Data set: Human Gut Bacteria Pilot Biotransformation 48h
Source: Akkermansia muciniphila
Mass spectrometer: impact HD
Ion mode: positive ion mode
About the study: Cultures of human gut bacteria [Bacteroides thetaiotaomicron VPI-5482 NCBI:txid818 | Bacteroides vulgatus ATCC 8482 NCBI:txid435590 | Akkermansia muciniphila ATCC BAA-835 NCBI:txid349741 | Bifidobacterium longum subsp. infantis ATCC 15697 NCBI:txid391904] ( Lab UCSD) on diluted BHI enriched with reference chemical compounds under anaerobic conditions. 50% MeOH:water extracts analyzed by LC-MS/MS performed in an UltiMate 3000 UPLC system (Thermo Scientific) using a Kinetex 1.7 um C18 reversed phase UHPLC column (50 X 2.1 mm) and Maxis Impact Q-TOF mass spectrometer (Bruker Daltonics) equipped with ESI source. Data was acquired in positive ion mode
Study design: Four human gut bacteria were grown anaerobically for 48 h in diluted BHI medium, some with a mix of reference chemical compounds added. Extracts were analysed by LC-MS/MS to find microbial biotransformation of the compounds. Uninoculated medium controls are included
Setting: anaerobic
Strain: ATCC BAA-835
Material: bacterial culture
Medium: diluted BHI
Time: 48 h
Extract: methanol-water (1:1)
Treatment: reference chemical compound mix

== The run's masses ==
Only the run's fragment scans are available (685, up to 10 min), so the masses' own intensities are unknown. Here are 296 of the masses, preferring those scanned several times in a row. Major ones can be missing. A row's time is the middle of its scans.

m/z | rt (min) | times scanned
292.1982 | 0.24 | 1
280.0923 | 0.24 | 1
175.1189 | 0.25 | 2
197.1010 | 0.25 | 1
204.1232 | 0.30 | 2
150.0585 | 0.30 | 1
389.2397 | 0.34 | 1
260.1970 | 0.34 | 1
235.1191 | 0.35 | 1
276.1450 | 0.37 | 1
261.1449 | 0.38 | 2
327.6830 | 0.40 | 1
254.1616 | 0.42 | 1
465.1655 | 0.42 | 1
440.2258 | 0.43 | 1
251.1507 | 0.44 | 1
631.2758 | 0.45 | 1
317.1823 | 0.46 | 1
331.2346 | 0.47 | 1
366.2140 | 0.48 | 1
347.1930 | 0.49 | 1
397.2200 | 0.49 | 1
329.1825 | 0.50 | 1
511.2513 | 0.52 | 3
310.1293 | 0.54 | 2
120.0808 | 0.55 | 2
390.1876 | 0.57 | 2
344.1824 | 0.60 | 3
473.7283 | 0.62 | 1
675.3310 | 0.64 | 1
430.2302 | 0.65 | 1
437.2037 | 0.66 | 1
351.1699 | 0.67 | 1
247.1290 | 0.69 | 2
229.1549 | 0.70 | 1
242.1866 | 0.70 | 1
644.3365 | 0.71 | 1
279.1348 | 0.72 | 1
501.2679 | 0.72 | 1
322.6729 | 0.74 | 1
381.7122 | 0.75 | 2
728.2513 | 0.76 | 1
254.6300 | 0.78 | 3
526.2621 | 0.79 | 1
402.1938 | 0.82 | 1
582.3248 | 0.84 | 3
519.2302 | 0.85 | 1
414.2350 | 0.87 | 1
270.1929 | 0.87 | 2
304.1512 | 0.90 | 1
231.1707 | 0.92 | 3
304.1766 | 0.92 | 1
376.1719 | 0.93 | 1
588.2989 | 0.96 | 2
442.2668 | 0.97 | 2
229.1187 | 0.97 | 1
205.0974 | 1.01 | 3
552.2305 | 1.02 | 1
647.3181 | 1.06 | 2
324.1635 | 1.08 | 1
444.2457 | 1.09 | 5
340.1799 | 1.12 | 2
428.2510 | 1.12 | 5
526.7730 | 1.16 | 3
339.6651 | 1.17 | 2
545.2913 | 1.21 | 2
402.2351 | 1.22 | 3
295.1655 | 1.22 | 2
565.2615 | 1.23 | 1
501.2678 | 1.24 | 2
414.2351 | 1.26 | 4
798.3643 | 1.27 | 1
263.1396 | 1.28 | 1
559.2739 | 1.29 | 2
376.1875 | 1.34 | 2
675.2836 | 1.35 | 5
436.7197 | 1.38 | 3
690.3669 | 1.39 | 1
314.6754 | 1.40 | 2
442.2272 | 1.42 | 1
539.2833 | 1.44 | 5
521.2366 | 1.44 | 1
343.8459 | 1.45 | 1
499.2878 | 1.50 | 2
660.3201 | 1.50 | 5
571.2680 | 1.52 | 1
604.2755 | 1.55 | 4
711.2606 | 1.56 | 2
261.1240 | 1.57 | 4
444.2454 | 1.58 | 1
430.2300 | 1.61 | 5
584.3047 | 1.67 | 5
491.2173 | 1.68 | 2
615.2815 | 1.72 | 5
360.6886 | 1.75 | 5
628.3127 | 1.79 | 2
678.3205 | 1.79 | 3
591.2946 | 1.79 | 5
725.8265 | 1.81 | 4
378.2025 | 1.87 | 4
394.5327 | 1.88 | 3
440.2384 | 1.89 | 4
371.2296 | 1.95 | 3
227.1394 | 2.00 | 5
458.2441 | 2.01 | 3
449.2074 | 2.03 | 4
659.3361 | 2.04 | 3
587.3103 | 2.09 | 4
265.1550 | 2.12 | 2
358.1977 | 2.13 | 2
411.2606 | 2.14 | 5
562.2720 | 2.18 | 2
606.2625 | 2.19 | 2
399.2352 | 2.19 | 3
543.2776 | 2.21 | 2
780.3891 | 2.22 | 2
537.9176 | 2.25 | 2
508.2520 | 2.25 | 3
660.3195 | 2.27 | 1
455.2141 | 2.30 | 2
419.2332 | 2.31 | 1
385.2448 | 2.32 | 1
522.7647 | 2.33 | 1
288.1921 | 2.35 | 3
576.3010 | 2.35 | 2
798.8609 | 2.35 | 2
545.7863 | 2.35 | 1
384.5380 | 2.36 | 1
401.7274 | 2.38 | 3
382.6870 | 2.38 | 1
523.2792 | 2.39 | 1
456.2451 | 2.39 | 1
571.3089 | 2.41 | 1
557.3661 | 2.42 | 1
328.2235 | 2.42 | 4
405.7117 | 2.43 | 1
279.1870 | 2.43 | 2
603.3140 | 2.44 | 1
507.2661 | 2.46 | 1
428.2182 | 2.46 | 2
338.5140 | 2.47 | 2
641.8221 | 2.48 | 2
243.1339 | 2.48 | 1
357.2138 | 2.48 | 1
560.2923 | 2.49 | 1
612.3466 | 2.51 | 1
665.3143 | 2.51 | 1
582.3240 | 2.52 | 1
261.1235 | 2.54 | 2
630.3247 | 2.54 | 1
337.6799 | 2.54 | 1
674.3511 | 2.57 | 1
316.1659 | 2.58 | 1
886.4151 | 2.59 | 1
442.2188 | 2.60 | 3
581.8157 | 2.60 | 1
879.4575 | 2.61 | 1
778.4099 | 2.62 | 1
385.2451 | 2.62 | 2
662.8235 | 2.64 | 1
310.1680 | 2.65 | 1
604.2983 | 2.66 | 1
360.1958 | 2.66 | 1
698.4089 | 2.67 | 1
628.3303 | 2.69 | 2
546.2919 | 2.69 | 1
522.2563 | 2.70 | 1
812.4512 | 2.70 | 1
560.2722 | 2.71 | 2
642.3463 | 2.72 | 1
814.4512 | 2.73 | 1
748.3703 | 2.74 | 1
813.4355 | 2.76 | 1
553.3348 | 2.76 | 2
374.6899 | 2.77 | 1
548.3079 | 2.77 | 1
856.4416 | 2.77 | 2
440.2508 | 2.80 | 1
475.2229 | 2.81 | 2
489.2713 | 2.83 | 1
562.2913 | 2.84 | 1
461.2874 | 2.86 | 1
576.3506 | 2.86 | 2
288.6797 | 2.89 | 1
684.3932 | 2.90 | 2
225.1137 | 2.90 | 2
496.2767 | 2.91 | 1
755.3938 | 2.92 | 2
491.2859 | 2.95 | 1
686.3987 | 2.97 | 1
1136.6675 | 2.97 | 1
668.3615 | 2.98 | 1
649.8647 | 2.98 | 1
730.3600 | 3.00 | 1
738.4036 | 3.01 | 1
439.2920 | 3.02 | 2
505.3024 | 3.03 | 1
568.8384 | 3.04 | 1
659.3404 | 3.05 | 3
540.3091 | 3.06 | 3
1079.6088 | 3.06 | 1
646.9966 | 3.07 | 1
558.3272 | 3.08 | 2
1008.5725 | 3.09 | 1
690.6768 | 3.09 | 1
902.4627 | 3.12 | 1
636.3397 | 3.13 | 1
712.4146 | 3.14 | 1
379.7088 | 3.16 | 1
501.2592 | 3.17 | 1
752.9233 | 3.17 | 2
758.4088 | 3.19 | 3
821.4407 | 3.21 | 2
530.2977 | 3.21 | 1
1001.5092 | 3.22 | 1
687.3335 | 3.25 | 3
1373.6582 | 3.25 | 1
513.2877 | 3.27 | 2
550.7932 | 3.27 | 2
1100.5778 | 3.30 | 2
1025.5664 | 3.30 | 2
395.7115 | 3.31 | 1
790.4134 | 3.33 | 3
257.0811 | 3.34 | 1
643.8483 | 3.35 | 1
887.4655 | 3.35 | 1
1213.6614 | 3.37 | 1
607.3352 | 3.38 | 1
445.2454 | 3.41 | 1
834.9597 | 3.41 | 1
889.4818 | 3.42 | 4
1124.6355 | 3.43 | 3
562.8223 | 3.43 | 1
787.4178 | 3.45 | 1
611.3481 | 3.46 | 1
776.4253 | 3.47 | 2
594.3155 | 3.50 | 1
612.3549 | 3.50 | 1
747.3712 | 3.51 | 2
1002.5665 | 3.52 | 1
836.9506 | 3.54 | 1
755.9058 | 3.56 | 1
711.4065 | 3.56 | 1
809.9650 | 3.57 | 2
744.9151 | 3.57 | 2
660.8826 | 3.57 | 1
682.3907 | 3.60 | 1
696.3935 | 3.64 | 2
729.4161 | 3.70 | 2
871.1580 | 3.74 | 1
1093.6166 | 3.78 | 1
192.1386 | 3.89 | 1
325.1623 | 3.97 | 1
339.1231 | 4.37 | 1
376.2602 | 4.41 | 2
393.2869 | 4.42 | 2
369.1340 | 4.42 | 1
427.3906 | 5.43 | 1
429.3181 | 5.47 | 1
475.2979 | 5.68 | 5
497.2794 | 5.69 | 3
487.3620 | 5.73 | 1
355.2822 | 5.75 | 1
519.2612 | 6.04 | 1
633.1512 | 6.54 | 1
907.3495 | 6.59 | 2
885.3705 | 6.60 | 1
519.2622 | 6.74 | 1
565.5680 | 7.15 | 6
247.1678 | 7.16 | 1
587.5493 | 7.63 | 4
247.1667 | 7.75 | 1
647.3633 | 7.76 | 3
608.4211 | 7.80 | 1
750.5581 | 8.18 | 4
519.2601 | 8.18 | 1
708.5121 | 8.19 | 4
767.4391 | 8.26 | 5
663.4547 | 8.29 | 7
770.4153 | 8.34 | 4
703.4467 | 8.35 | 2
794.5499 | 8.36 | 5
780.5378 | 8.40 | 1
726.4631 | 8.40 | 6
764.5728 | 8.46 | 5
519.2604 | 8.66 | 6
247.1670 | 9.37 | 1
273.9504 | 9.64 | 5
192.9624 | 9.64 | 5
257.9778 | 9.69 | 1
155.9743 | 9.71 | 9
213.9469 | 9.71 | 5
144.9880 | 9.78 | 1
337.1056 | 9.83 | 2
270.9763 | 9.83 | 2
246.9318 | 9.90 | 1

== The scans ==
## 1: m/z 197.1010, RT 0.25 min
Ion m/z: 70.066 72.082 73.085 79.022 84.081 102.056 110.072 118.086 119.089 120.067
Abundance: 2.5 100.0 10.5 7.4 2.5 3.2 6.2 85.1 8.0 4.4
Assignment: Likely Arginine, NC(N)=NCCCC(N)C(=O)O (C6H14N4O2, [M+Na]+). (p = 0.77). Class: Carboxylic acids and derivatives. Another ion of the same compound would help confirm this.
Peaks: 72.082 = C4H10N+ | 110.072 = C5H8N3+ | 118.086 = C5H12NO2+ (*CCCC(N)C(=O)O)

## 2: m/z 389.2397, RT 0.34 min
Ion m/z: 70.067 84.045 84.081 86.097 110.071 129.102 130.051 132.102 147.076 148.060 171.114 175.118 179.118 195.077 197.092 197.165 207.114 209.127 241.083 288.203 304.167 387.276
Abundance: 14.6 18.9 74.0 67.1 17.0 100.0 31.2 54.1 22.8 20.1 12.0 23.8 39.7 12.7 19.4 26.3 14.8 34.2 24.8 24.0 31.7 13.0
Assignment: [M+H]+ of C17H32N4O6; a weak lead is Lys-Ile-Glu, CCC(C)C(NC(=O)C(N)CCCCN)C(=O)NC(CCC(=O)O)C(=O)O or something close to it. (p = 0.51).
Possible structures for C17H32N4O6 [M+H]+ (probability): Lys-Ile-Glu, CCC(C)C(NC(=O)C(N)CCCCN)C(=O)NC(CCC(=O)O)C(=O)O 0.09 | Lys-Leu-Glu, CC(C)CC(NC(=O)C(N)CCCCN)C(=O)NC(CCC(=O)O)C(=O)O 0.08 | none of these 0.83
Peaks: 84.045 = C4H6NO+ | 84.081 = C5H10N+ | 86.097 = C5H12N+ | 110.071 = C5H8N3+ | 130.051 = C5H8NO3+ | 132.102 = C6H14NO2+ | 147.076 = C5H11N2O3+ | 148.060 = C5H10NO4+ | 179.118 = C10H15N2O+ | 195.077 = C9H11N2O3+ | 197.092 = C9H13N2O3+ | 197.165 = C11H21N2O+ | 304.167 = C16H22N3O3+

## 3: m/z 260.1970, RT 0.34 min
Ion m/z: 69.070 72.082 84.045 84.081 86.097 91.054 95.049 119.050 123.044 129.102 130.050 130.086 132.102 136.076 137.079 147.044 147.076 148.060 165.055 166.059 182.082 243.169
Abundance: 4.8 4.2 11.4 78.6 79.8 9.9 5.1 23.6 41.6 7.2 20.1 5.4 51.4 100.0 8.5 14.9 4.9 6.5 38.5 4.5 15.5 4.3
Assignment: [M+H]+ of C12H25N3O3; a weak lead is Lysyl-Isoleucine, CCC(C)C(NC(=O)C(N)CCCCN)C(=O)O or something close to it. (p = 0.54).
Peaks: 69.070 = C5H9+ | 84.045 = C4H6NO+ | 84.081 = C5H10N+ | 86.097 = C5H12N+ | 91.054 = C7H7+ | 95.049 = C6H7O+ | 119.050 = C8H7O+ | 123.044 = C7H7O2+ | 130.050 = C5H8NO3+ | 130.086 = C6H12NO2+ | 132.102 = C6H14NO2+ | 136.076 = C8H10NO+ | 147.076 = C5H11N2O3+

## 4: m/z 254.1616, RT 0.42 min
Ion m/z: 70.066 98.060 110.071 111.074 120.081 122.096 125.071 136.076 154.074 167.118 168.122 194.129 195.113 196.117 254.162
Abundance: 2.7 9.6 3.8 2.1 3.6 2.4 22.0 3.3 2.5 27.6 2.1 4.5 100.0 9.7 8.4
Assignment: [M+H]+ of C11H19N5O2; a weak lead is Verpacamide A, NC(N)=NCCCC1NC(=O)C2CCCN2C1=O or something close to it. (p = 0.68).
Peaks: 98.060 = C5H8NO+ | 125.071 = C6H9N2O+ | 167.118 = C9H15N2O+ (C2H5N3O lost) | 194.129 = C10H16N3O+ (CH4N2O lost) | 195.113 = C10H15N2O2+ (CH5N3 lost) | 254.162 = C11H20N5O2+ precursor

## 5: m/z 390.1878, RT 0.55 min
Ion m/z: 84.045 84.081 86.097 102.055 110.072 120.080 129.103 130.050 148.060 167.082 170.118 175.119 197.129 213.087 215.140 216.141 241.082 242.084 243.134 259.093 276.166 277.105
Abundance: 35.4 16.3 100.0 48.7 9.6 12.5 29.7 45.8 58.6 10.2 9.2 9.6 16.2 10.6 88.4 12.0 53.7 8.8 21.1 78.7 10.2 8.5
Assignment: [M+H]+ of C16H27N3O8; a weak lead is Leu-Glu-Glu, CC(C)CC(N)C(=O)NC(CCC(=O)O)C(=O)NC(CCC(=O)O)C(=O)O or something close to it. (p = 0.52).
Possible structures for C16H27N3O8 [M+H]+ (probability): Leu-Glu-Glu, CC(C)CC(N)C(=O)NC(CCC(=O)O)C(=O)NC(CCC(=O)O)C(=O)O 0.40 | Ile-Glu-Glu, CCC(C)C(N)C(=O)NC(CCC(=O)O)C(=O)NC(CCC(=O)O)C(=O)O 0.06 | none of these 0.54
Peaks: 84.045 = C4H6NO+ | 84.081 = C5H10N+ | 86.097 = C5H12N+ | 102.055 = C4H8NO2+ | 130.050 = C5H8NO3+ | 148.060 = C5H10NO4+ | 167.082 = C8H11N2O2+ | 170.118 = C9H16NO2+ | 197.129 = C10H17N2O2+ | 213.087 = C9H13N2O4+ | 215.140 = C10H19N2O3+ | 241.082 = C10H13N2O5+ | 243.134 = C11H19N2O4+ | 259.093 = C10H15N2O6+

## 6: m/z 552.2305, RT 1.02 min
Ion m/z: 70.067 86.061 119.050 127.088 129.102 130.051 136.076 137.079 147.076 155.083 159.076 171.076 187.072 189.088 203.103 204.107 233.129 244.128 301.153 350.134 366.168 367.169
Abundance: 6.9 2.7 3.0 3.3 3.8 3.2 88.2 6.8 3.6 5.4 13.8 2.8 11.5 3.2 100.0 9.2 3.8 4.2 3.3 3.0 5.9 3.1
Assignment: [M+H]+ of C24H33N5O10; a weak lead is CC(NC(=O)C(N)CC(=O)O)C(=O)NC(Cc1ccc(O)cc1)C(=O)N1CCCC1C(=O)NC(CO)C(=O)O or something close to it. (p = 0.53). Class: Polypeptides.
Peaks: 136.076 = C8H10NO+ | 159.076 = C6H11N2O3+ | 187.072 = C7H11N2O4+ | 203.103 = C8H15N2O4+ | 244.128 = C10H18N3O4+

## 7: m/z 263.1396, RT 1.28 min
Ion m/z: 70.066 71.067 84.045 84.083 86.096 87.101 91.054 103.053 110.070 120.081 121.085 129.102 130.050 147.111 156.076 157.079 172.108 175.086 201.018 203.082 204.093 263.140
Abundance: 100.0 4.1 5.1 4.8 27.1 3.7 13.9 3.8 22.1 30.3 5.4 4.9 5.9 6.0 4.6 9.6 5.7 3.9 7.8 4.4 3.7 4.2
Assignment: [M+H]+ of C14H18N2O3; probably Prolylyphenylalanine, O=C(O)C(Cc1ccccc1)NC(=O)C1CCCN1 or a near isomer. (p = 0.73).
Peaks: 70.066 = C4H8N+ | 84.045 = C4H6NO+ | 86.096 = C5H12N+ | 91.054 = C7H7+ | 130.050 = C5H8NO3+ | 203.082 = C11H11N2O2+ (C3H8O lost) | 263.140 = C14H19N2O3+ precursor

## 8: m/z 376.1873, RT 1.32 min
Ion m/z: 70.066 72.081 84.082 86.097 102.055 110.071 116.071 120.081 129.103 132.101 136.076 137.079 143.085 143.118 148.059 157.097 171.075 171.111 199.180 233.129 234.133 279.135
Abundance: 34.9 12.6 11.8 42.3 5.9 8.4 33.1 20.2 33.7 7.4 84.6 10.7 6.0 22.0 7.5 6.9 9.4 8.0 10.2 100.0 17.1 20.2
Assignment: [M+H]+ of C19H25N3O5; a weak lead is Pro-Tyr-Pro, O=C(NC(Cc1ccc(O)cc1)C(=O)N1CCCC1C(=O)O)C1CCCN1 or something close to it. (p = 0.52).
Possible structures for C19H25N3O5 [M+H]+ (probability): Pro-Tyr-Pro, O=C(NC(Cc1ccc(O)cc1)C(=O)N1CCCC1C(=O)O)C1CCCN1 0.32 | Tyr-Pro-Pro, NC(Cc1ccc(O)cc1)C(=O)N1CCCC1C(=O)N1CCCC1C(=O)O 0.04 | none of these 0.64
Peaks: 70.066 = C4H8N+ | 72.081 = C4H10N+ | 84.082 = C5H10N+ | 86.097 = C5H12N+ | 102.055 = C4H8NO2+ | 110.071 = C5H8N3+ | 116.071 = C5H10NO2+ | 136.076 = C8H10NO+ | 143.085 = C11H11+ | 143.118 = C7H15N2O+ | 157.097 = C7H13N2O2+ | 233.129 = C13H17N2O2+ | 279.135 = C14H19N2O4+ (C5H7NO lost)

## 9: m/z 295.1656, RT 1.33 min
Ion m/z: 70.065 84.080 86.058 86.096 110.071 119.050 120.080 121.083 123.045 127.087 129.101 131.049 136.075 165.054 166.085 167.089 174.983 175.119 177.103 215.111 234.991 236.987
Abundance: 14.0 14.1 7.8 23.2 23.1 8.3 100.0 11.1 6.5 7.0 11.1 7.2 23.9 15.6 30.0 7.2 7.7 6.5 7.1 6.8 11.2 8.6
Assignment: [M+H]+ of C15H22N2O4; a weak lead is H-Leu-Tyr-OH, CC(C)CC(N)C(=O)NC(Cc1ccc(O)cc1)C(=O)O or something close to it. (p = 0.65).
Possible structures for C15H22N2O4 [M+H]+ (probability): H-Leu-Tyr-OH, CC(C)CC(N)C(=O)NC(Cc1ccc(O)cc1)C(=O)O 0.08 | 2-(6-aminohexanoylamino)-3-(4-hydroxyphenyl)propanoic acid, NCCCCCC(=O)NC(Cc1ccc(O)cc1)C(=O)O 0.03 | none of these 0.89
Peaks: 70.065 = C4H8N+ | 84.080 = C5H10N+ | 86.096 = C5H12N+ | 119.050 = C8H7O+ | 127.087 = C6H11N2O+ | 131.049 = C9H7O+ | 136.075 = C8H10NO+ | 165.054 = C9H9O3+ | 177.103 = C10H13N2O+

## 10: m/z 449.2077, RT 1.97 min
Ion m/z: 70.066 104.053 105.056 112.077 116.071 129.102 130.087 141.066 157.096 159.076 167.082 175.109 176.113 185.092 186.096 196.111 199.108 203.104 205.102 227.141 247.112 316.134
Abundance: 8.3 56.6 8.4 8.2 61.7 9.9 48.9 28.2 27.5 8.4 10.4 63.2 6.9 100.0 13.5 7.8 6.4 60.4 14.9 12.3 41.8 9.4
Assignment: [M+H]+ of C18H32N4O7S; a weak lead is CSCCC(NC(=O)C(NC(=O)C(N)C(C)O)C(C)O)C(=O)N1CCCC1C(=O)O or something close to it. (p = 0.58).
Peaks: 70.066 = C4H8N+ | 104.053 = C4H10NS+ | 116.071 = C5H10NO2+ | 130.087 = C6H12NO2+ | 141.066 = C6H9N2O2+ | 157.096 = C7H13N2O2+ | 159.076 = C6H11N2O3+ | 167.082 = C8H11N2O2+ | 175.109 = C7H15N2O3+ | 185.092 = C8H13N2O3+ | 199.108 = C9H15N2O3+ | 205.102 = C16H13+ | 227.141 = C14H17N3+• | 247.112 = C10H19N2O3S+

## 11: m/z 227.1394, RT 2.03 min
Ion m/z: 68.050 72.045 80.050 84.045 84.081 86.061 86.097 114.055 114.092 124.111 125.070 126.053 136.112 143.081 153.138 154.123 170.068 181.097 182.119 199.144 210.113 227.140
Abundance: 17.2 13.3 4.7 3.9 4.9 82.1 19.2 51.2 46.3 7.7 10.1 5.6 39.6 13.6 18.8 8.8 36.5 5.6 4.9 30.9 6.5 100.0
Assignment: C11H18N2O3, [M+H]+: cyclo(L-Leu-L-4-Hyp) or an isomer (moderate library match). CC(C)CC1NC(=O)C2CC(O)CN2C1=O.
Peaks: 68.050 = C4H6N+ | 72.045 = C3H6NO+ | 80.050 = C5H6N+ | 86.061 = C4H8NO+ | 86.097 = C5H12N+ | 114.055 = C5H8NO2+ | 114.092 = C6H12NO+ | 124.111 = C8H14N+ | 136.112 = C9H14N+ (C2H5NO3 lost) | 143.081 = C6H11N2O2+ (C5H8O lost) | 153.138 = C9H17N2+ (C2H2O3 lost) | 154.123 = C9H16NO+ (C2H3NO2 lost) | 170.068 = C7H10N2O3+• | 199.144 = C10H19N2O2+ (CO lost) | 210.113 = C11H16NO3+ (NH3 lost) | 227.140 = C11H19N2O3+ precursor

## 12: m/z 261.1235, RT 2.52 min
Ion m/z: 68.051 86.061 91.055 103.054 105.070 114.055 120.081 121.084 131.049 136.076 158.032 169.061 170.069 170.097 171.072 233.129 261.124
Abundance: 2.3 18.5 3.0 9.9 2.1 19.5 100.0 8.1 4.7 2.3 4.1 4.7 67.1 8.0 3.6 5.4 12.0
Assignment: C14H16N2O3, [M+H]+: cyclo(Phe-4-Hyp) or an isomer (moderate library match). O=C1NC(Cc2ccccc2)C(=O)N2CC(O)CC12.
Peaks: 103.054 = C8H7+ | 114.055 = C5H8NO2+ | 131.049 = C9H7O+ | 170.069 = C7H10N2O3+• | 233.129 = C13H17N2O2+ (CO lost) | 261.124 = C14H17N2O3+ precursor

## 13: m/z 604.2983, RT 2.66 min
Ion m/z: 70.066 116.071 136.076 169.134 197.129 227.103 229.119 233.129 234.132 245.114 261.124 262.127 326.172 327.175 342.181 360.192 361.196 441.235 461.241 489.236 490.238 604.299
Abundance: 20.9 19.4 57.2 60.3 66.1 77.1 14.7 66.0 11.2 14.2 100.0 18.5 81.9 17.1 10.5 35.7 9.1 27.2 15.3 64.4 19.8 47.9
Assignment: [M+H]+ of C29H41N5O9; probably beta-casochemotide-1, CC(C)C(NC(=O)C1CCCN1C(=O)C(N)Cc1ccc(O)cc1)C(=O)NC(CCC(=O)O)C(=O)N1CCCC1C(=O)O or a near isomer. (p = 0.74). Class: Polypeptides.
Peaks: 70.066 = C4H8N+ | 116.071 = C5H10NO2+ | 136.076 = C8H10NO+ | 169.134 = C9H17N2O+ | 197.129 = C10H17N2O2+ | 227.103 = C10H15N2O4+ | 229.119 = C10H17N2O4+ | 233.129 = C13H17N2O2+ | 245.114 = C10H17N2O5+ | 261.124 = C14H17N2O3+ | 326.172 = C15H24N3O5+ | 342.181 = C19H24N3O3+ | 360.192 = C19H26N3O4+ | 441.235 = C20H33N4O7+ | 461.241 = C23H33N4O6+ | 489.236 = C24H33N4O7+ | 604.299 = C29H42N5O9+ precursor

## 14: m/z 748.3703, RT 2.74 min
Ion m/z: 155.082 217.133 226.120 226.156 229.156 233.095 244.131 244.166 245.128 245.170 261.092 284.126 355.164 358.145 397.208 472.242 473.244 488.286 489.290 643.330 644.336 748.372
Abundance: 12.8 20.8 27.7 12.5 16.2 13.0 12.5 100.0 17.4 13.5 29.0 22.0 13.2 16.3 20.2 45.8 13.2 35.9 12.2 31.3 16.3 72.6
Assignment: [M+H]+ of C35H53N7O9S; probably CSCCC(NC(=O)C(N)CCC(=O)O)C(=O)N1CCCC1C(=O)NC(Cc1ccccc1)C(=O)N1CCCC1C(=O)NC(CCCCN)C(=O)O or a near isomer. (p = 0.73). Class: Polypeptides.
Peaks: 155.082 = C7H11N2O2+ | 226.120 = C10H16N3O3+ | 226.156 = C11H20N3O2+ | 229.156 = C11H21N2O3+ | 244.131 = C11H14N7+ | 244.166 = C11H22N3O3+ | 245.128 = C14H17N2O2+ | 284.126 = C13H14N7O+ | 397.208 = C18H29N4O6+ | 643.330 = C32H47N6O6S+ | 748.372 = C35H54N7O9S+ precursor

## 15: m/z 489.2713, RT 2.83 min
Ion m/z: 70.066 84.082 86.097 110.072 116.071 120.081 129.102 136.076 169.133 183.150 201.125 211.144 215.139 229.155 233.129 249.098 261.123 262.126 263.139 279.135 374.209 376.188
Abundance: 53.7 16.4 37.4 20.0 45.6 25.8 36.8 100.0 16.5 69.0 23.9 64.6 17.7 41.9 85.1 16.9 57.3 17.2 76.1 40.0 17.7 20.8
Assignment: [M+H]+ of C25H36N4O6; a weak lead is CC(C)CC(N)C(=O)N1CCCC1C(=O)NC(Cc1ccc(O)cc1)C(=O)N1CCCC1C(=O)O or something close to it. (p = 0.52).
Possible structures for C25H36N4O6 [M+H]+ (probability): CC(C)CC(N)C(=O)N1CCCC1C(=O)NC(Cc1ccc(O)cc1)C(=O)N1CCCC1C(=O)O 0.19 | CCC(C)C(N)C(=O)N1CCCC1C(=O)NC(Cc1ccc(O)cc1)C(=O)N1CCCC1C(=O)O (in silico) 0.04 | none of these 0.77
Peaks: 70.066 = C4H8N+ | 84.082 = C5H10N+ | 86.097 = C5H12N+ | 110.072 = C5H8N3+ | 116.071 = C5H10NO2+ | 136.076 = C8H10NO+ | 169.133 = C9H17N2O+ | 183.150 = C10H19N2O+ | 211.144 = C11H19N2O2+ | 215.139 = C10H19N2O3+ | 229.155 = C11H21N2O3+ | 233.129 = C13H17N2O2+ | 249.098 = C11H13N4O3+ | 261.123 = C14H17N2O3+ | 263.139 = C14H19N2O3+ | 279.135 = C14H19N2O4+ | 376.188 = C19H26N3O5+

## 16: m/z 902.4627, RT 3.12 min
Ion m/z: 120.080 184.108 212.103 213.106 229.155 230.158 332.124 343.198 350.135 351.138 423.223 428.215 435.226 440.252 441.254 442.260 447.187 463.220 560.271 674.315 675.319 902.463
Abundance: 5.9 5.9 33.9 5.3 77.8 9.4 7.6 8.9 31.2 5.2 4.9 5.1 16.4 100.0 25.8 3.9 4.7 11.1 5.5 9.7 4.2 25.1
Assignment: [M+H]+ of C42H63N9O13; a weak lead is CCC(C)C(NC(=O)C1CCCN1C(=O)C(CC(N)=O)NC(=O)C1CCCN1C(=O)C(NC(=O)C(CC(=O)O)NC(=O)C(CO)NC(=O)C(N)Cc1ccccc1)C(C)CC)C(=O)O or something close to it. (p = 0.51).
Possible structures for C42H63N9O13 [M+H]+ (probability): CCC(C)C(NC(=O)C1CCCN1C(=O)C(CC(N)=O)NC(=O)C1CCCN1C(=O)C(NC(=O)C(CC(=O)O)NC(=O)C(CO)NC(=O)C(N)Cc1ccccc1)C(C)CC)C(=O)O 0.28 | none of these 0.72
Peaks: 184.108 = C8H14N3O2+ | 212.103 = C9H14N3O3+ | 229.155 = C11H21N2O3+ | 332.124 = C16H18N3O5+ | 902.463 = C42H64N9O13+ precursor

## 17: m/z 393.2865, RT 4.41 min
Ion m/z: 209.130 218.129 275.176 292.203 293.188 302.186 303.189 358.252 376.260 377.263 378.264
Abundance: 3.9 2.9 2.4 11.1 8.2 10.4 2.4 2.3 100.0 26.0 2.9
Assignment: [M+NH4]+ of C21H33N3O3; best candidate, uncertain: CC(C)(C)C(=O)Nc1cc(NC(=O)C(C)(C)C)cc(NC(=O)C(C)(C)C)c1. (p = 0.67).
Possible structures for C21H33N3O3 [M+NH4]+ (probability): CC(C)(C)C(=O)Nc1cc(NC(=O)C(C)(C)C)cc(NC(=O)C(C)(C)C)c1 0.67 | N-[3,5-bis(2-methylbutanoylamino)phenyl]-2-methylbutanamide, CCC(C)C(=O)Nc1cc(NC(=O)C(C)CC)cc(NC(=O)C(C)CC)c1 0.05 | none of these 0.28
Peaks: 292.203 = C16H26N3O2+ | 302.186 = C19H26O3+• | 376.260 = C21H34N3O3+ (NH3 lost)

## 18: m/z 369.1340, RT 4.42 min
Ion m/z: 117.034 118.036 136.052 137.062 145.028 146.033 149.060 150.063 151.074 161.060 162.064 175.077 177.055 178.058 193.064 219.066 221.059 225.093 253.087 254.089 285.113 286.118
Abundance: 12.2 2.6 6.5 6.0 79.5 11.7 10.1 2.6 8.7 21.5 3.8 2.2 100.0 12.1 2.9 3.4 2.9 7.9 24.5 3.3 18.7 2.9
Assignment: Level 2: curcumin | C21H20O6 | [M+H]+ | COc1cc(C=CC(=O)CC(=O)C=Cc2ccc(O)c(OC)c2)ccc1O Ambiguous: COc1cc(C=CC(=O)C=C(O)C=Cc2ccc(O)c(OC)c2)ccc1O fits too.
Peaks: 117.034 = C8H5O+ | 145.028 = C9H5O2+ | 149.060 = C9H9O2+ | 161.060 = C10H9O2+ | 177.055 = C10H9O3+ | 193.064 = C14H9O+ | 219.066 = C12H11O4+ | 221.059 = C15H9O2+ | 253.087 = C16H13O3+ | 285.113 = C17H17O4+ (C4H4O2 lost)

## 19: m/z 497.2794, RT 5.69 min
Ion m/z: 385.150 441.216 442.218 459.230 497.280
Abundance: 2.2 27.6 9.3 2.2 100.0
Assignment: [M+H]+ of C24H40N4O5S; best candidate, uncertain: Cc1c(C)c(S(=O)(=O)NC(N)=NCCCC(N)C(=O)OC(C)(C)C)c(C)c2c1OC(C)(C)CC2. This scan alone may not settle the call. (p = 0.62).
Possible structures for C24H40N4O5S [M+H]+ (probability): Cc1c(C)c(S(=O)(=O)NC(N)=NCCCC(N)C(=O)OC(C)(C)C)c(C)c2c1OC(C)(C)CC2 0.62 | none of these 0.38
Peaks: 441.216 = C20H33N4O5S+ (C4H8 lost) | 497.280 = C24H41N4O5S+ precursor

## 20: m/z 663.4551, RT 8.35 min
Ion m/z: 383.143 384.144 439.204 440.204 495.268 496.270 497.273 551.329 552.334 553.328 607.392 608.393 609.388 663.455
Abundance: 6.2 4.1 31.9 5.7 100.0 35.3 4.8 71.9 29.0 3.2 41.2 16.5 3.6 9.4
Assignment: Putatively Tris(2,4-di-tert-butylphenyl)phosphate (C42H63O4P, [M+H]+): CC(C)(C)c1ccc(OP(=O)(Oc2ccc(C(C)(C)C)cc2C(C)(C)C)Oc2ccc(C(C)(C)C)cc2C(C)(C)C)c(C(C)(C)C)c1.
Peaks: 439.204 = C26H32O4P+ | 495.268 = C30H40O4P+ | 551.329 = C34H48O4P+ | 607.392 = C38H56O4P+ (C4H8 lost) | 663.455 = C42H64O4P+ precursor

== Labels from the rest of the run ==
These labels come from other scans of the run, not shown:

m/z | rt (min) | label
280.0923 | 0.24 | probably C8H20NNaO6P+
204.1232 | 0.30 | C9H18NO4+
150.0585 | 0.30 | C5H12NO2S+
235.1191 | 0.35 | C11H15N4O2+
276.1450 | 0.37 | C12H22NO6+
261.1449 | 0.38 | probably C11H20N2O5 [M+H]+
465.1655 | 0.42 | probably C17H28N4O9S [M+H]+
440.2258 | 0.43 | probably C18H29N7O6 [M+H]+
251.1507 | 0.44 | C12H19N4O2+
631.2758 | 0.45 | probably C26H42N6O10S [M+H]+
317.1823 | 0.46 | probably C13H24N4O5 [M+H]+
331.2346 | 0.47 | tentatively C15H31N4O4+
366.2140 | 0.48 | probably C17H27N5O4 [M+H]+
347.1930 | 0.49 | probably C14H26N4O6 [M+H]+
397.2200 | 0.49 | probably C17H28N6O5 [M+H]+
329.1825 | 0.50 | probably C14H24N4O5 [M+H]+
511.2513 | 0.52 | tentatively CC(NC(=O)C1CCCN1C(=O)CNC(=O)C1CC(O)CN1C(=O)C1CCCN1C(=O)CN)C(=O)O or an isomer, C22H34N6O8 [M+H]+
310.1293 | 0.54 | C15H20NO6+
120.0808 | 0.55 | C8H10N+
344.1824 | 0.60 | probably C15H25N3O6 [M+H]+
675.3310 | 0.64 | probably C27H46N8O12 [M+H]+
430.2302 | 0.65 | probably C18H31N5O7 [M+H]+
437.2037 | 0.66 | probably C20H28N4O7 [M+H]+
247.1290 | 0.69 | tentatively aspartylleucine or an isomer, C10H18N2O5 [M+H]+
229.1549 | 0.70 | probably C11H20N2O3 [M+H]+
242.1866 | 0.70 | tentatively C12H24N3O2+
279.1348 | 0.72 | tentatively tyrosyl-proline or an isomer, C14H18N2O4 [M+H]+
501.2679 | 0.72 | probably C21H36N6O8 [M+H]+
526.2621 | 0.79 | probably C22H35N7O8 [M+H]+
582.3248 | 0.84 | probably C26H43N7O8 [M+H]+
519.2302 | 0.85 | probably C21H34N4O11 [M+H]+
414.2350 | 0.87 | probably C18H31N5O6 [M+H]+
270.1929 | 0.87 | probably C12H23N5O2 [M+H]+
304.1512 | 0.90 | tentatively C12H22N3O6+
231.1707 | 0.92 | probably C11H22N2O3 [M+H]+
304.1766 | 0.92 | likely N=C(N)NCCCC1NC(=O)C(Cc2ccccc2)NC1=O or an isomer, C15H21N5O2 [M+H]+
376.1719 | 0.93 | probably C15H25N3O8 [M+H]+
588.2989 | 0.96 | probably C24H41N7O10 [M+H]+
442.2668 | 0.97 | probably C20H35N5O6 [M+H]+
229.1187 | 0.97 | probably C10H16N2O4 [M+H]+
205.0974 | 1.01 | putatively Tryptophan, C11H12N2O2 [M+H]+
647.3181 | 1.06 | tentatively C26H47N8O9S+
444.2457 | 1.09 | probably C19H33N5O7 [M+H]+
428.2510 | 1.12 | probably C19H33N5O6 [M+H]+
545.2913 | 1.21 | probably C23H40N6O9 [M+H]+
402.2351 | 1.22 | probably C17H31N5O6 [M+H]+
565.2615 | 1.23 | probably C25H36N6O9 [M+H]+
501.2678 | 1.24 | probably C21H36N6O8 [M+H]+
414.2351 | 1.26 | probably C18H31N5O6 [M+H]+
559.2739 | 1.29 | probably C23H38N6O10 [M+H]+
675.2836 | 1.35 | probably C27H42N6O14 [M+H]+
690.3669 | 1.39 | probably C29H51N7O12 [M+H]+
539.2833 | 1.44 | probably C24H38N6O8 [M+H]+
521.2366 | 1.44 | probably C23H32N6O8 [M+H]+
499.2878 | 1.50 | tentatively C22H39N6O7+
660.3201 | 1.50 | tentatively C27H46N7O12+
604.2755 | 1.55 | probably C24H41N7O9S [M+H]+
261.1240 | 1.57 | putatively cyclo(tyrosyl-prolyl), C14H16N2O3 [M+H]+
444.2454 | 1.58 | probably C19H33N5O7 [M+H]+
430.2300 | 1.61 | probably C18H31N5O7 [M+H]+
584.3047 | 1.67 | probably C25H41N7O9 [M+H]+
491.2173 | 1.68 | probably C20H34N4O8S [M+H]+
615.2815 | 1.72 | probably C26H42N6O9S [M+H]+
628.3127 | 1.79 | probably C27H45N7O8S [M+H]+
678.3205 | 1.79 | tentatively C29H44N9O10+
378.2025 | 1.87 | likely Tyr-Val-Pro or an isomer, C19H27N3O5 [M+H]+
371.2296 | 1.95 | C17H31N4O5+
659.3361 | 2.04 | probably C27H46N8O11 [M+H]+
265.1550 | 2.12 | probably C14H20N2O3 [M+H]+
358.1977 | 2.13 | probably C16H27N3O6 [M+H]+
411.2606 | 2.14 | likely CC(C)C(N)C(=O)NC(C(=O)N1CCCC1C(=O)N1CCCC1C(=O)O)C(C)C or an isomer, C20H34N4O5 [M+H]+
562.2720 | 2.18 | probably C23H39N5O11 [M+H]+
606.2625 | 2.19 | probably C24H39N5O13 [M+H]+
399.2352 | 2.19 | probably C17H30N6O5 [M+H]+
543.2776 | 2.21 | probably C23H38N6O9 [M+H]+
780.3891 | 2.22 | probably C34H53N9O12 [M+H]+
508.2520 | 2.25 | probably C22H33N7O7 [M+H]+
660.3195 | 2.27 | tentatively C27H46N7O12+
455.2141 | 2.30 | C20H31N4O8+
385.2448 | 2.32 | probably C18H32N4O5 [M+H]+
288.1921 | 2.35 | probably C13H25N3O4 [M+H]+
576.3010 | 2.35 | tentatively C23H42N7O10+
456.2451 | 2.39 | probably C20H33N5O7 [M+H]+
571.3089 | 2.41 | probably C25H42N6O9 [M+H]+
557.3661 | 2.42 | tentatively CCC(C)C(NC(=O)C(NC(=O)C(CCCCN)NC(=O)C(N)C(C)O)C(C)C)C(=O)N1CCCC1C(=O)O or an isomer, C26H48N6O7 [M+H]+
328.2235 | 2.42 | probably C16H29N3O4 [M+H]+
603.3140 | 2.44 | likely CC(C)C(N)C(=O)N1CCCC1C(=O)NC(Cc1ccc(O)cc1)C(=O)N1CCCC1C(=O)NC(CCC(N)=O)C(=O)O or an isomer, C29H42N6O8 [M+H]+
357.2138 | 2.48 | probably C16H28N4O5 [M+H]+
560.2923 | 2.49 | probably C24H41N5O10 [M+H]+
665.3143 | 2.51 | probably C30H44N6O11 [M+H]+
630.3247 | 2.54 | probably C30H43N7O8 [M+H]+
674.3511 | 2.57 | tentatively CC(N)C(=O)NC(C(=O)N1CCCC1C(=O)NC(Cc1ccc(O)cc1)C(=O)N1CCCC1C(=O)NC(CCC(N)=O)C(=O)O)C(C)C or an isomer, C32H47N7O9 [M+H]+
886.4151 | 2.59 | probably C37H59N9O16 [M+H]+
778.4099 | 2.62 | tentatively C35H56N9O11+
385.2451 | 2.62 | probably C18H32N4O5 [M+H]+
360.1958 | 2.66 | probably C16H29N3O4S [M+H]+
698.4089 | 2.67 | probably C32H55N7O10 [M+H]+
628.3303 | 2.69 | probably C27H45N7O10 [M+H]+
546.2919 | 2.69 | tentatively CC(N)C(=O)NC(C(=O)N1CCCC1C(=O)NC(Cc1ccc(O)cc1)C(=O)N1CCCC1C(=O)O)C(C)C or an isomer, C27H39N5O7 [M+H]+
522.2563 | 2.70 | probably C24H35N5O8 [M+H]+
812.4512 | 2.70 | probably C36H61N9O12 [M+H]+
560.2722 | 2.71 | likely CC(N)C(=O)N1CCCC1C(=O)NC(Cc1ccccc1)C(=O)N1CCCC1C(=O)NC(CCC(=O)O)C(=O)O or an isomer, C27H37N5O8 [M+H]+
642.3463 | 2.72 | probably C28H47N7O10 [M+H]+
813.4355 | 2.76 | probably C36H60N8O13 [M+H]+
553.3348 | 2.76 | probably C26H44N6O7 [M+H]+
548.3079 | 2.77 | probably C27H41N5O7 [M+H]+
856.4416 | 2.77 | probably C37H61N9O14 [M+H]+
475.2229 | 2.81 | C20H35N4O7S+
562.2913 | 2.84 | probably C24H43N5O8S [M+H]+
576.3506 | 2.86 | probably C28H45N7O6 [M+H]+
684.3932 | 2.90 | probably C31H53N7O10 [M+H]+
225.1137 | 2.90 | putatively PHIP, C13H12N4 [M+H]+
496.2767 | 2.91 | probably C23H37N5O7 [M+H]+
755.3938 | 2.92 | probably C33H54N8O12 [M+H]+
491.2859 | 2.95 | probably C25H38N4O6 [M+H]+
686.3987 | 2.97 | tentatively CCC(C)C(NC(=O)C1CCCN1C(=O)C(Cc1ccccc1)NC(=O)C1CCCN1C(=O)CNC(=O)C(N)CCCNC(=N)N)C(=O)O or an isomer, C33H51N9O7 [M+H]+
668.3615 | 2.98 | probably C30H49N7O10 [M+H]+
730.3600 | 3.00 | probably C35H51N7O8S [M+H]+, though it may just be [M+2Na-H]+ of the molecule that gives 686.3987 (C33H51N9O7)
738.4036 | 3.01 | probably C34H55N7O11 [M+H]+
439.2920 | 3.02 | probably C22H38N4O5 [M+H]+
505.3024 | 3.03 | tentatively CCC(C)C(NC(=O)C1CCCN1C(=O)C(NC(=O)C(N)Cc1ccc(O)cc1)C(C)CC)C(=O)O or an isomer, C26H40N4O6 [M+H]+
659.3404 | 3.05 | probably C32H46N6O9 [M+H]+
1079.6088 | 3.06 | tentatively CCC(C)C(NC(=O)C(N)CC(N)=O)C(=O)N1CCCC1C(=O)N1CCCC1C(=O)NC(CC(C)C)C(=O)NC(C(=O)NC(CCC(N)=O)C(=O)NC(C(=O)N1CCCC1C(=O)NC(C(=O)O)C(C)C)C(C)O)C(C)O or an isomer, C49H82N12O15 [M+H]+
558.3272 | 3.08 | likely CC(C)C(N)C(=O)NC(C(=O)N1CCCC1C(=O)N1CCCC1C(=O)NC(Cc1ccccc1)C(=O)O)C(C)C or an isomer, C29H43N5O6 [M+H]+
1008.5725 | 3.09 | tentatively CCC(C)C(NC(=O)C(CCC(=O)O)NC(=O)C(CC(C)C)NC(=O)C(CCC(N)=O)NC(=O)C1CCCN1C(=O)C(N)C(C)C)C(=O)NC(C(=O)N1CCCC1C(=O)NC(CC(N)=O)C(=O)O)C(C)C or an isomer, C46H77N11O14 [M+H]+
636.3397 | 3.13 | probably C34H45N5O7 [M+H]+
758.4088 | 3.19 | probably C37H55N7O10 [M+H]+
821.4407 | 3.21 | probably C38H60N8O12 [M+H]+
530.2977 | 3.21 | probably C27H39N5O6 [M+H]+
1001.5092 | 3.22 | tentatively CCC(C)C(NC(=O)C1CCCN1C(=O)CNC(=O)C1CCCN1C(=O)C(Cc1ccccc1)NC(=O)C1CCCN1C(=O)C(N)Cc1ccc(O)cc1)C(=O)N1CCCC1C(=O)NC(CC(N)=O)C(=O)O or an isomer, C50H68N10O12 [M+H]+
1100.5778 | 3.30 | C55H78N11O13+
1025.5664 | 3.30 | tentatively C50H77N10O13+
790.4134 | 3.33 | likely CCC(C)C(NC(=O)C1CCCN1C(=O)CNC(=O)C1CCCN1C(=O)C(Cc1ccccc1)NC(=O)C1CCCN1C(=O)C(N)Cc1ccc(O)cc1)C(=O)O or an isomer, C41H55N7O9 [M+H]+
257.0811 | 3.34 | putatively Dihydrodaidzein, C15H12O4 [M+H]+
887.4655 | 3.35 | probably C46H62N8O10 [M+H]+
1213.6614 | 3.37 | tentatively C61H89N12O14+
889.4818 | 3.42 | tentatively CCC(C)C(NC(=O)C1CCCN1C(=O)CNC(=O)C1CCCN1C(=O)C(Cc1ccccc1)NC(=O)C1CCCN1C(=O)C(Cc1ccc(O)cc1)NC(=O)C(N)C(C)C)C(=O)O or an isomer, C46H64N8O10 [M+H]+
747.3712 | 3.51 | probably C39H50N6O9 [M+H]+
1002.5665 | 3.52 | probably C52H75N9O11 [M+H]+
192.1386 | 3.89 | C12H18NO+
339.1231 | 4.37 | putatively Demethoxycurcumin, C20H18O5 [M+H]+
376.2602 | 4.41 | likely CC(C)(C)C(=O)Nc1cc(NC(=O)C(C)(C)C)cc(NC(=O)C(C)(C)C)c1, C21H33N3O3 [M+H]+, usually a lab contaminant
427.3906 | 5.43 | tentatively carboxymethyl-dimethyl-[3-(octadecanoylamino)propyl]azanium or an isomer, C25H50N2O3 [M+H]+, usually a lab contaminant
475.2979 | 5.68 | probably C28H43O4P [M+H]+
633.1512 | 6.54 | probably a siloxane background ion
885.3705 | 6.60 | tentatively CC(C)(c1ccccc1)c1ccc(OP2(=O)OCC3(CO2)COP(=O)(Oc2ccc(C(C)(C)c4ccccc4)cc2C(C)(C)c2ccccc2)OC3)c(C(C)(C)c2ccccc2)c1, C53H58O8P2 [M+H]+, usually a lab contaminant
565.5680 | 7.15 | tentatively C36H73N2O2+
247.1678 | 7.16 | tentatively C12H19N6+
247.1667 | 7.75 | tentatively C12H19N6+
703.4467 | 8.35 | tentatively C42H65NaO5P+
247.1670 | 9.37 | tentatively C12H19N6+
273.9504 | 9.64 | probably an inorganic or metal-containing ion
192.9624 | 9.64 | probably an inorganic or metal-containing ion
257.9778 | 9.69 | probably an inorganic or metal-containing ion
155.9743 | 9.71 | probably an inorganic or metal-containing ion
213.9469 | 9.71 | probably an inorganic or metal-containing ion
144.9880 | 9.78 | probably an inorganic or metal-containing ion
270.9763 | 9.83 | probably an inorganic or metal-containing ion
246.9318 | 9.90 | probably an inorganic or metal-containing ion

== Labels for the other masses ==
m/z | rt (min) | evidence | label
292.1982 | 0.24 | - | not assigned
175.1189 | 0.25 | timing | probably [M+H]+ of the molecule that gives 197.1010 (likely Arginine)
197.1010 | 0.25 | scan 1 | likely Arginine, C6H14N4O2 [M+Na]+
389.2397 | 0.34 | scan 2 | tentatively Lys-Ile-Glu or an isomer, C17H32N4O6 [M+H]+
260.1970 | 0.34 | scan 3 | tentatively Lysyl-Isoleucine or an isomer, C12H25N3O3 [M+H]+
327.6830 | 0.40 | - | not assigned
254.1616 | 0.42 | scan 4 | tentatively Verpacamide A or an isomer, C11H19N5O2 [M+H]+
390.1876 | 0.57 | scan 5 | tentatively Leu-Glu-Glu or an isomer, C16H27N3O8 [M+H]+
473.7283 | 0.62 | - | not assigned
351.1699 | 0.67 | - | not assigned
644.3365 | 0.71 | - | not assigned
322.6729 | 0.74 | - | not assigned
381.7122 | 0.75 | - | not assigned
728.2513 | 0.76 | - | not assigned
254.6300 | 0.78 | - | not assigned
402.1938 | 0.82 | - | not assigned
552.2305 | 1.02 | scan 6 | tentatively CC(NC(=O)C(N)CC(=O)O)C(=O)NC(Cc1ccc(O)cc1)C(=O)N1CCCC1C(=O)NC(CO)C(=O)O or an isomer, C24H33N5O10 [M+H]+
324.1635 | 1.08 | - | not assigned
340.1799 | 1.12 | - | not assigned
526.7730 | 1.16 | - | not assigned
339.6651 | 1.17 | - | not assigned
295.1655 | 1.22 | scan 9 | tentatively H-Leu-Tyr-OH or an isomer, C15H22N2O4 [M+H]+
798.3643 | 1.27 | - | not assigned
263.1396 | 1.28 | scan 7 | likely Prolylyphenylalanine or an isomer, C14H18N2O3 [M+H]+
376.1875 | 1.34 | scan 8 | tentatively Pro-Tyr-Pro or an isomer, C19H25N3O5 [M+H]+
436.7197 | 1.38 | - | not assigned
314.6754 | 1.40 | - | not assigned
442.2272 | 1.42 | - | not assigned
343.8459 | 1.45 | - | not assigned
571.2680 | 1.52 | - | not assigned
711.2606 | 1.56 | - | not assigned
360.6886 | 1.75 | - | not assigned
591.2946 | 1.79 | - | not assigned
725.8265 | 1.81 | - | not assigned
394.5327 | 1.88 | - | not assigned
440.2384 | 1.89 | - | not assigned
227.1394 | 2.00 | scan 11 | tentatively cyclo(L-Leu-L-4-Hyp) or an isomer, C11H18N2O3 [M+H]+
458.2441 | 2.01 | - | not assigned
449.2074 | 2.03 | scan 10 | tentatively CSCCC(NC(=O)C(NC(=O)C(N)C(C)O)C(C)O)C(=O)N1CCCC1C(=O)O or an isomer, C18H32N4O7S [M+H]+
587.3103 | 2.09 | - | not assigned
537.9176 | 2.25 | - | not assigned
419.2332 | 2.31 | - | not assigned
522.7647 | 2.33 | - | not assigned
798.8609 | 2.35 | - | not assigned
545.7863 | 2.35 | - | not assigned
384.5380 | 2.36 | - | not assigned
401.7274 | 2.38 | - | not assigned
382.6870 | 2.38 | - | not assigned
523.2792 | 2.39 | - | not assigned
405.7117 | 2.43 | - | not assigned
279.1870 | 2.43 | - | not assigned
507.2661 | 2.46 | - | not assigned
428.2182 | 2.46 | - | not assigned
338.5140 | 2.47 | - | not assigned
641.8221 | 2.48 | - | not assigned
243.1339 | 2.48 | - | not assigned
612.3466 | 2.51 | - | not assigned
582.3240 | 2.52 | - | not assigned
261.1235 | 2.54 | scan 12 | tentatively cyclo(Phe-4-Hyp) or an isomer, C14H16N2O3 [M+H]+
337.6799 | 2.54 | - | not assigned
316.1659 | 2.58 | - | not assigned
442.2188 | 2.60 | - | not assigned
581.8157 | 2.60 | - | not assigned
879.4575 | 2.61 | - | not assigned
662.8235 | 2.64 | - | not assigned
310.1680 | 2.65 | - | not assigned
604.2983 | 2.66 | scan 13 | likely beta-casochemotide-1 or an isomer, C29H41N5O9 [M+H]+
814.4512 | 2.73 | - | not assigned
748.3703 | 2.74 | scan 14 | likely CSCCC(NC(=O)C(N)CCC(=O)O)C(=O)N1CCCC1C(=O)NC(Cc1ccccc1)C(=O)N1CCCC1C(=O)NC(CCCCN)C(=O)O or an isomer, C35H53N7O9S [M+H]+
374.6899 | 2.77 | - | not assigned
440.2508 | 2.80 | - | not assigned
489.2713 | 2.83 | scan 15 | tentatively CC(C)CC(N)C(=O)N1CCCC1C(=O)NC(Cc1ccc(O)cc1)C(=O)N1CCCC1C(=O)O or an isomer, C25H36N4O6 [M+H]+
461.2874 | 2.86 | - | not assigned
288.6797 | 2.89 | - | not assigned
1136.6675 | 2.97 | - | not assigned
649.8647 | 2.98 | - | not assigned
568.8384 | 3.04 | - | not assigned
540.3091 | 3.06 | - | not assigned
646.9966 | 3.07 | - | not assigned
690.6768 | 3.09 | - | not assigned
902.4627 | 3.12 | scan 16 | tentatively CCC(C)C(NC(=O)C1CCCN1C(=O)C(CC(N)=O)NC(=O)C1CCCN1C(=O)C(NC(=O)C(CC(=O)O)NC(=O)C(CO)NC(=O)C(N)Cc1ccccc1)C(C)CC)C(=O)O or an isomer, C42H63N9O13 [M+H]+
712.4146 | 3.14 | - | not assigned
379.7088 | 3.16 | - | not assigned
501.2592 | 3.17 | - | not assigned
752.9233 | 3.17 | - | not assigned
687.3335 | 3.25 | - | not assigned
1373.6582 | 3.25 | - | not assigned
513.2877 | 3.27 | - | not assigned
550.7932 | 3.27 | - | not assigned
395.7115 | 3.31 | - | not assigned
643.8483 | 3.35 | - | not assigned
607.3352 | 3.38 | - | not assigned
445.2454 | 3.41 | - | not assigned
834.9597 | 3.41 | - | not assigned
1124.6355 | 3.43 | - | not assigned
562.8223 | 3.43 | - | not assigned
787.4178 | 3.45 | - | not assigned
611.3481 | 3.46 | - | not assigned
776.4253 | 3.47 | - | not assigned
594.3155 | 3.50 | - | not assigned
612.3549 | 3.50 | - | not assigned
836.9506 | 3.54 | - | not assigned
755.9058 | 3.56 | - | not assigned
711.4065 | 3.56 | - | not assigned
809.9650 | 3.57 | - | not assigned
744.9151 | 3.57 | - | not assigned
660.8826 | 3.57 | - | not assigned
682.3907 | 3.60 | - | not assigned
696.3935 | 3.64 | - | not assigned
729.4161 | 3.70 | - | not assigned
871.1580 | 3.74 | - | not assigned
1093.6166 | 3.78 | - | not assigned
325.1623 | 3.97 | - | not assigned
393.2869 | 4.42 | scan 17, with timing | probably [M+NH4]+ of the molecule that gives 376.2602 (C21H33N3O3), usually a lab contaminant
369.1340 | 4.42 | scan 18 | putatively curcumin or an isomer, C21H20O6 [M+H]+
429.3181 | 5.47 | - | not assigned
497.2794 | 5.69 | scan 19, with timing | tentatively Cc1c(C)c(S(=O)(=O)NC(N)=NCCCC(N)C(=O)OC(C)(C)C)c(C)c2c1OC(C)(C)CC2, C24H40N4O5S [M+H]+, though it may just be [M+Na]+ of the molecule that gives 475.2979 (C28H43O4P)
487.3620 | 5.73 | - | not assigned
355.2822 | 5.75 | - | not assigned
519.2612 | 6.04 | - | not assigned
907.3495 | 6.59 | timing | probably [M+Na]+ of the molecule that gives 885.3705 (C53H58O8P2), usually a lab contaminant
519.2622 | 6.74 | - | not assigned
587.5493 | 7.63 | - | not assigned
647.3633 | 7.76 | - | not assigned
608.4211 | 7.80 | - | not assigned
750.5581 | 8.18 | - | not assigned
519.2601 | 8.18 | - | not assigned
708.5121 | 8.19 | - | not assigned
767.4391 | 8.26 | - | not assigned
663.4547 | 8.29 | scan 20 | putatively Tris(2,4-di-tert-butylphenyl)phosphate, C42H63O4P [M+H]+, usually a lab contaminant
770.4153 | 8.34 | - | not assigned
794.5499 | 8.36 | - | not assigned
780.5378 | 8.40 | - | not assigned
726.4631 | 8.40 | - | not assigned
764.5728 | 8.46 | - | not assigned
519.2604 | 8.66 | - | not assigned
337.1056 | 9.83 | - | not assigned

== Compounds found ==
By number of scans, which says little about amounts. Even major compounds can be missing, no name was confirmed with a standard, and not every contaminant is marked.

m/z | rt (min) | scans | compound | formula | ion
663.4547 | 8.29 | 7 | putatively Tris(2,4-di-tert-butylphenyl)phosphate, usually a lab contaminant | C42H63O4P | [M+H]+
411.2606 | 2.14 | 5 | likely CC(C)C(N)C(=O)NC(C(=O)N1CCCC1C(=O)N1CCCC1C(=O)O)C(C)C or an isomer | C20H34N4O5 | [M+H]+
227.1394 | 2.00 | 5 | tentatively cyclo(L-Leu-L-4-Hyp) or an isomer | C11H18N2O3 | [M+H]+
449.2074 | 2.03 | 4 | tentatively CSCCC(NC(=O)C(NC(=O)C(N)C(C)O)C(C)O)C(=O)N1CCCC1C(=O)O or an isomer | C18H32N4O7S | [M+H]+
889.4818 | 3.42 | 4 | tentatively CCC(C)C(NC(=O)C1CCCN1C(=O)CNC(=O)C1CCCN1C(=O)C(Cc1ccccc1)NC(=O)C1CCCN1C(=O)C(Cc1ccc(O)cc1)NC(=O)C(N)C(C)C)C(=O)O or an isomer | C46H64N8O10 | [M+H]+
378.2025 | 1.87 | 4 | likely Tyr-Val-Pro or an isomer | C19H27N3O5 | [M+H]+
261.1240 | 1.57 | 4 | putatively cyclo(tyrosyl-prolyl) | C14H16N2O3 | [M+H]+
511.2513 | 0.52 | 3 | tentatively CC(NC(=O)C1CCCN1C(=O)CNC(=O)C1CC(O)CN1C(=O)C1CCCN1C(=O)CN)C(=O)O or an isomer | C22H34N6O8 | [M+H]+
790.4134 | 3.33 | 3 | likely CCC(C)C(NC(=O)C1CCCN1C(=O)CNC(=O)C1CCCN1C(=O)C(Cc1ccccc1)NC(=O)C1CCCN1C(=O)C(N)Cc1ccc(O)cc1)C(=O)O or an isomer | C41H55N7O9 | [M+H]+
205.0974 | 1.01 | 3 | putatively Tryptophan | C11H12N2O2 | [M+H]+
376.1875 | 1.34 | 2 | tentatively Pro-Tyr-Pro or an isomer | C19H25N3O5 | [M+H]+
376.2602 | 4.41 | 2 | likely CC(C)(C)C(=O)Nc1cc(NC(=O)C(C)(C)C)cc(NC(=O)C(C)(C)C)c1, usually a lab contaminant | C21H33N3O3 | [M+H]+
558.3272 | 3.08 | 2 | likely CC(C)C(N)C(=O)NC(C(=O)N1CCCC1C(=O)N1CCCC1C(=O)NC(Cc1ccccc1)C(=O)O)C(C)C or an isomer | C29H43N5O6 | [M+H]+
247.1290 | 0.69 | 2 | tentatively aspartylleucine or an isomer | C10H18N2O5 | [M+H]+
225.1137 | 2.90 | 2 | putatively PHIP | C13H12N4 | [M+H]+
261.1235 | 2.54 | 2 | tentatively cyclo(Phe-4-Hyp) or an isomer | C14H16N2O3 | [M+H]+
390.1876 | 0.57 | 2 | tentatively Leu-Glu-Glu or an isomer | C16H27N3O8 | [M+H]+
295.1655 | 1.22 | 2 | tentatively H-Leu-Tyr-OH or an isomer | C15H22N2O4 | [M+H]+
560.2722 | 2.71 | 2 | likely CC(N)C(=O)N1CCCC1C(=O)NC(Cc1ccccc1)C(=O)N1CCCC1C(=O)NC(CCC(=O)O)C(=O)O or an isomer | C27H37N5O8 | [M+H]+
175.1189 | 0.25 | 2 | likely Arginine | C6H14N4O2 | probably [M+H]+
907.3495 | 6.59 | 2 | tentatively CC(C)(c1ccccc1)c1ccc(OP2(=O)OCC3(CO2)COP(=O)(Oc2ccc(C(C)(C)c4ccccc4)cc2C(C)(C)c2ccccc2)OC3)c(C(C)(C)c2ccccc2)c1, usually a lab contaminant | C53H58O8P2 | probably [M+Na]+
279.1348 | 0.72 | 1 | tentatively tyrosyl-proline or an isomer | C14H18N2O4 | [M+H]+
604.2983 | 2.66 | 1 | likely beta-casochemotide-1 or an isomer | C29H41N5O9 | [M+H]+
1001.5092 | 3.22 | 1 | tentatively CCC(C)C(NC(=O)C1CCCN1C(=O)CNC(=O)C1CCCN1C(=O)C(Cc1ccccc1)NC(=O)C1CCCN1C(=O)C(N)Cc1ccc(O)cc1)C(=O)N1CCCC1C(=O)NC(CC(N)=O)C(=O)O or an isomer | C50H68N10O12 | [M+H]+
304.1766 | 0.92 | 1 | likely N=C(N)NCCCC1NC(=O)C(Cc2ccccc2)NC1=O or an isomer | C15H21N5O2 | [M+H]+
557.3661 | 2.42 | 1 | tentatively CCC(C)C(NC(=O)C(NC(=O)C(CCCCN)NC(=O)C(N)C(C)O)C(C)C)C(=O)N1CCCC1C(=O)O or an isomer | C26H48N6O7 | [M+H]+
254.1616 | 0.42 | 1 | tentatively Verpacamide A or an isomer | C11H19N5O2 | [M+H]+
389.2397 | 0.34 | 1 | tentatively Lys-Ile-Glu or an isomer | C17H32N4O6 | [M+H]+
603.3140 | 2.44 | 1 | likely CC(C)C(N)C(=O)N1CCCC1C(=O)NC(Cc1ccc(O)cc1)C(=O)N1CCCC1C(=O)NC(CCC(N)=O)C(=O)O or an isomer | C29H42N6O8 | [M+H]+
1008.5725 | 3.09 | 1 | tentatively CCC(C)C(NC(=O)C(CCC(=O)O)NC(=O)C(CC(C)C)NC(=O)C(CCC(N)=O)NC(=O)C1CCCN1C(=O)C(N)C(C)C)C(=O)NC(C(=O)N1CCCC1C(=O)NC(CC(N)=O)C(=O)O)C(C)C or an isomer | C46H77N11O14 | [M+H]+
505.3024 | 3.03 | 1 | tentatively CCC(C)C(NC(=O)C1CCCN1C(=O)C(NC(=O)C(N)Cc1ccc(O)cc1)C(C)CC)C(=O)O or an isomer | C26H40N4O6 | [M+H]+
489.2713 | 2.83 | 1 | tentatively CC(C)CC(N)C(=O)N1CCCC1C(=O)NC(Cc1ccc(O)cc1)C(=O)N1CCCC1C(=O)O or an isomer | C25H36N4O6 | [M+H]+
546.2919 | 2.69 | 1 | tentatively CC(N)C(=O)NC(C(=O)N1CCCC1C(=O)NC(Cc1ccc(O)cc1)C(=O)N1CCCC1C(=O)O)C(C)C or an isomer | C27H39N5O7 | [M+H]+
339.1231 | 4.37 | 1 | putatively Demethoxycurcumin | C20H18O5 | [M+H]+
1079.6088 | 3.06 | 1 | tentatively CCC(C)C(NC(=O)C(N)CC(N)=O)C(=O)N1CCCC1C(=O)N1CCCC1C(=O)NC(CC(C)C)C(=O)NC(C(=O)NC(CCC(N)=O)C(=O)NC(C(=O)N1CCCC1C(=O)NC(C(=O)O)C(C)C)C(C)O)C(C)O or an isomer | C49H82N12O15 | [M+H]+
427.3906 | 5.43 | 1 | tentatively carboxymethyl-dimethyl-[3-(octadecanoylamino)propyl]azanium or an isomer, usually a lab contaminant | C25H50N2O3 | [M+H]+
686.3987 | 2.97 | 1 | tentatively CCC(C)C(NC(=O)C1CCCN1C(=O)C(Cc1ccccc1)NC(=O)C1CCCN1C(=O)CNC(=O)C(N)CCCNC(=N)N)C(=O)O or an isomer | C33H51N9O7 | [M+H]+
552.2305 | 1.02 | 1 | tentatively CC(NC(=O)C(N)CC(=O)O)C(=O)NC(Cc1ccc(O)cc1)C(=O)N1CCCC1C(=O)NC(CO)C(=O)O or an isomer | C24H33N5O10 | [M+H]+
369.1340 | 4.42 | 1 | putatively curcumin or an isomer | C21H20O6 | [M+H]+
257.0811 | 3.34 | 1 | putatively Dihydrodaidzein | C15H12O4 | [M+H]+
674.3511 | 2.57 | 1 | tentatively CC(N)C(=O)NC(C(=O)N1CCCC1C(=O)NC(Cc1ccc(O)cc1)C(=O)N1CCCC1C(=O)NC(CCC(N)=O)C(=O)O)C(C)C or an isomer | C32H47N7O9 | [M+H]+
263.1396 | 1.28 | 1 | likely Prolylyphenylalanine or an isomer | C14H18N2O3 | [M+H]+
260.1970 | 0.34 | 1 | tentatively Lysyl-Isoleucine or an isomer | C12H25N3O3 | [M+H]+
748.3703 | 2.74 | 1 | likely CSCCC(NC(=O)C(N)CCC(=O)O)C(=O)N1CCCC1C(=O)NC(Cc1ccccc1)C(=O)N1CCCC1C(=O)NC(CCCCN)C(=O)O or an isomer | C35H53N7O9S | [M+H]+
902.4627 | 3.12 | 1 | tentatively CCC(C)C(NC(=O)C1CCCN1C(=O)C(CC(N)=O)NC(=O)C1CCCN1C(=O)C(NC(=O)C(CC(=O)O)NC(=O)C(CO)NC(=O)C(N)Cc1ccccc1)C(C)CC)C(=O)O or an isomer | C42H63N9O13 | [M+H]+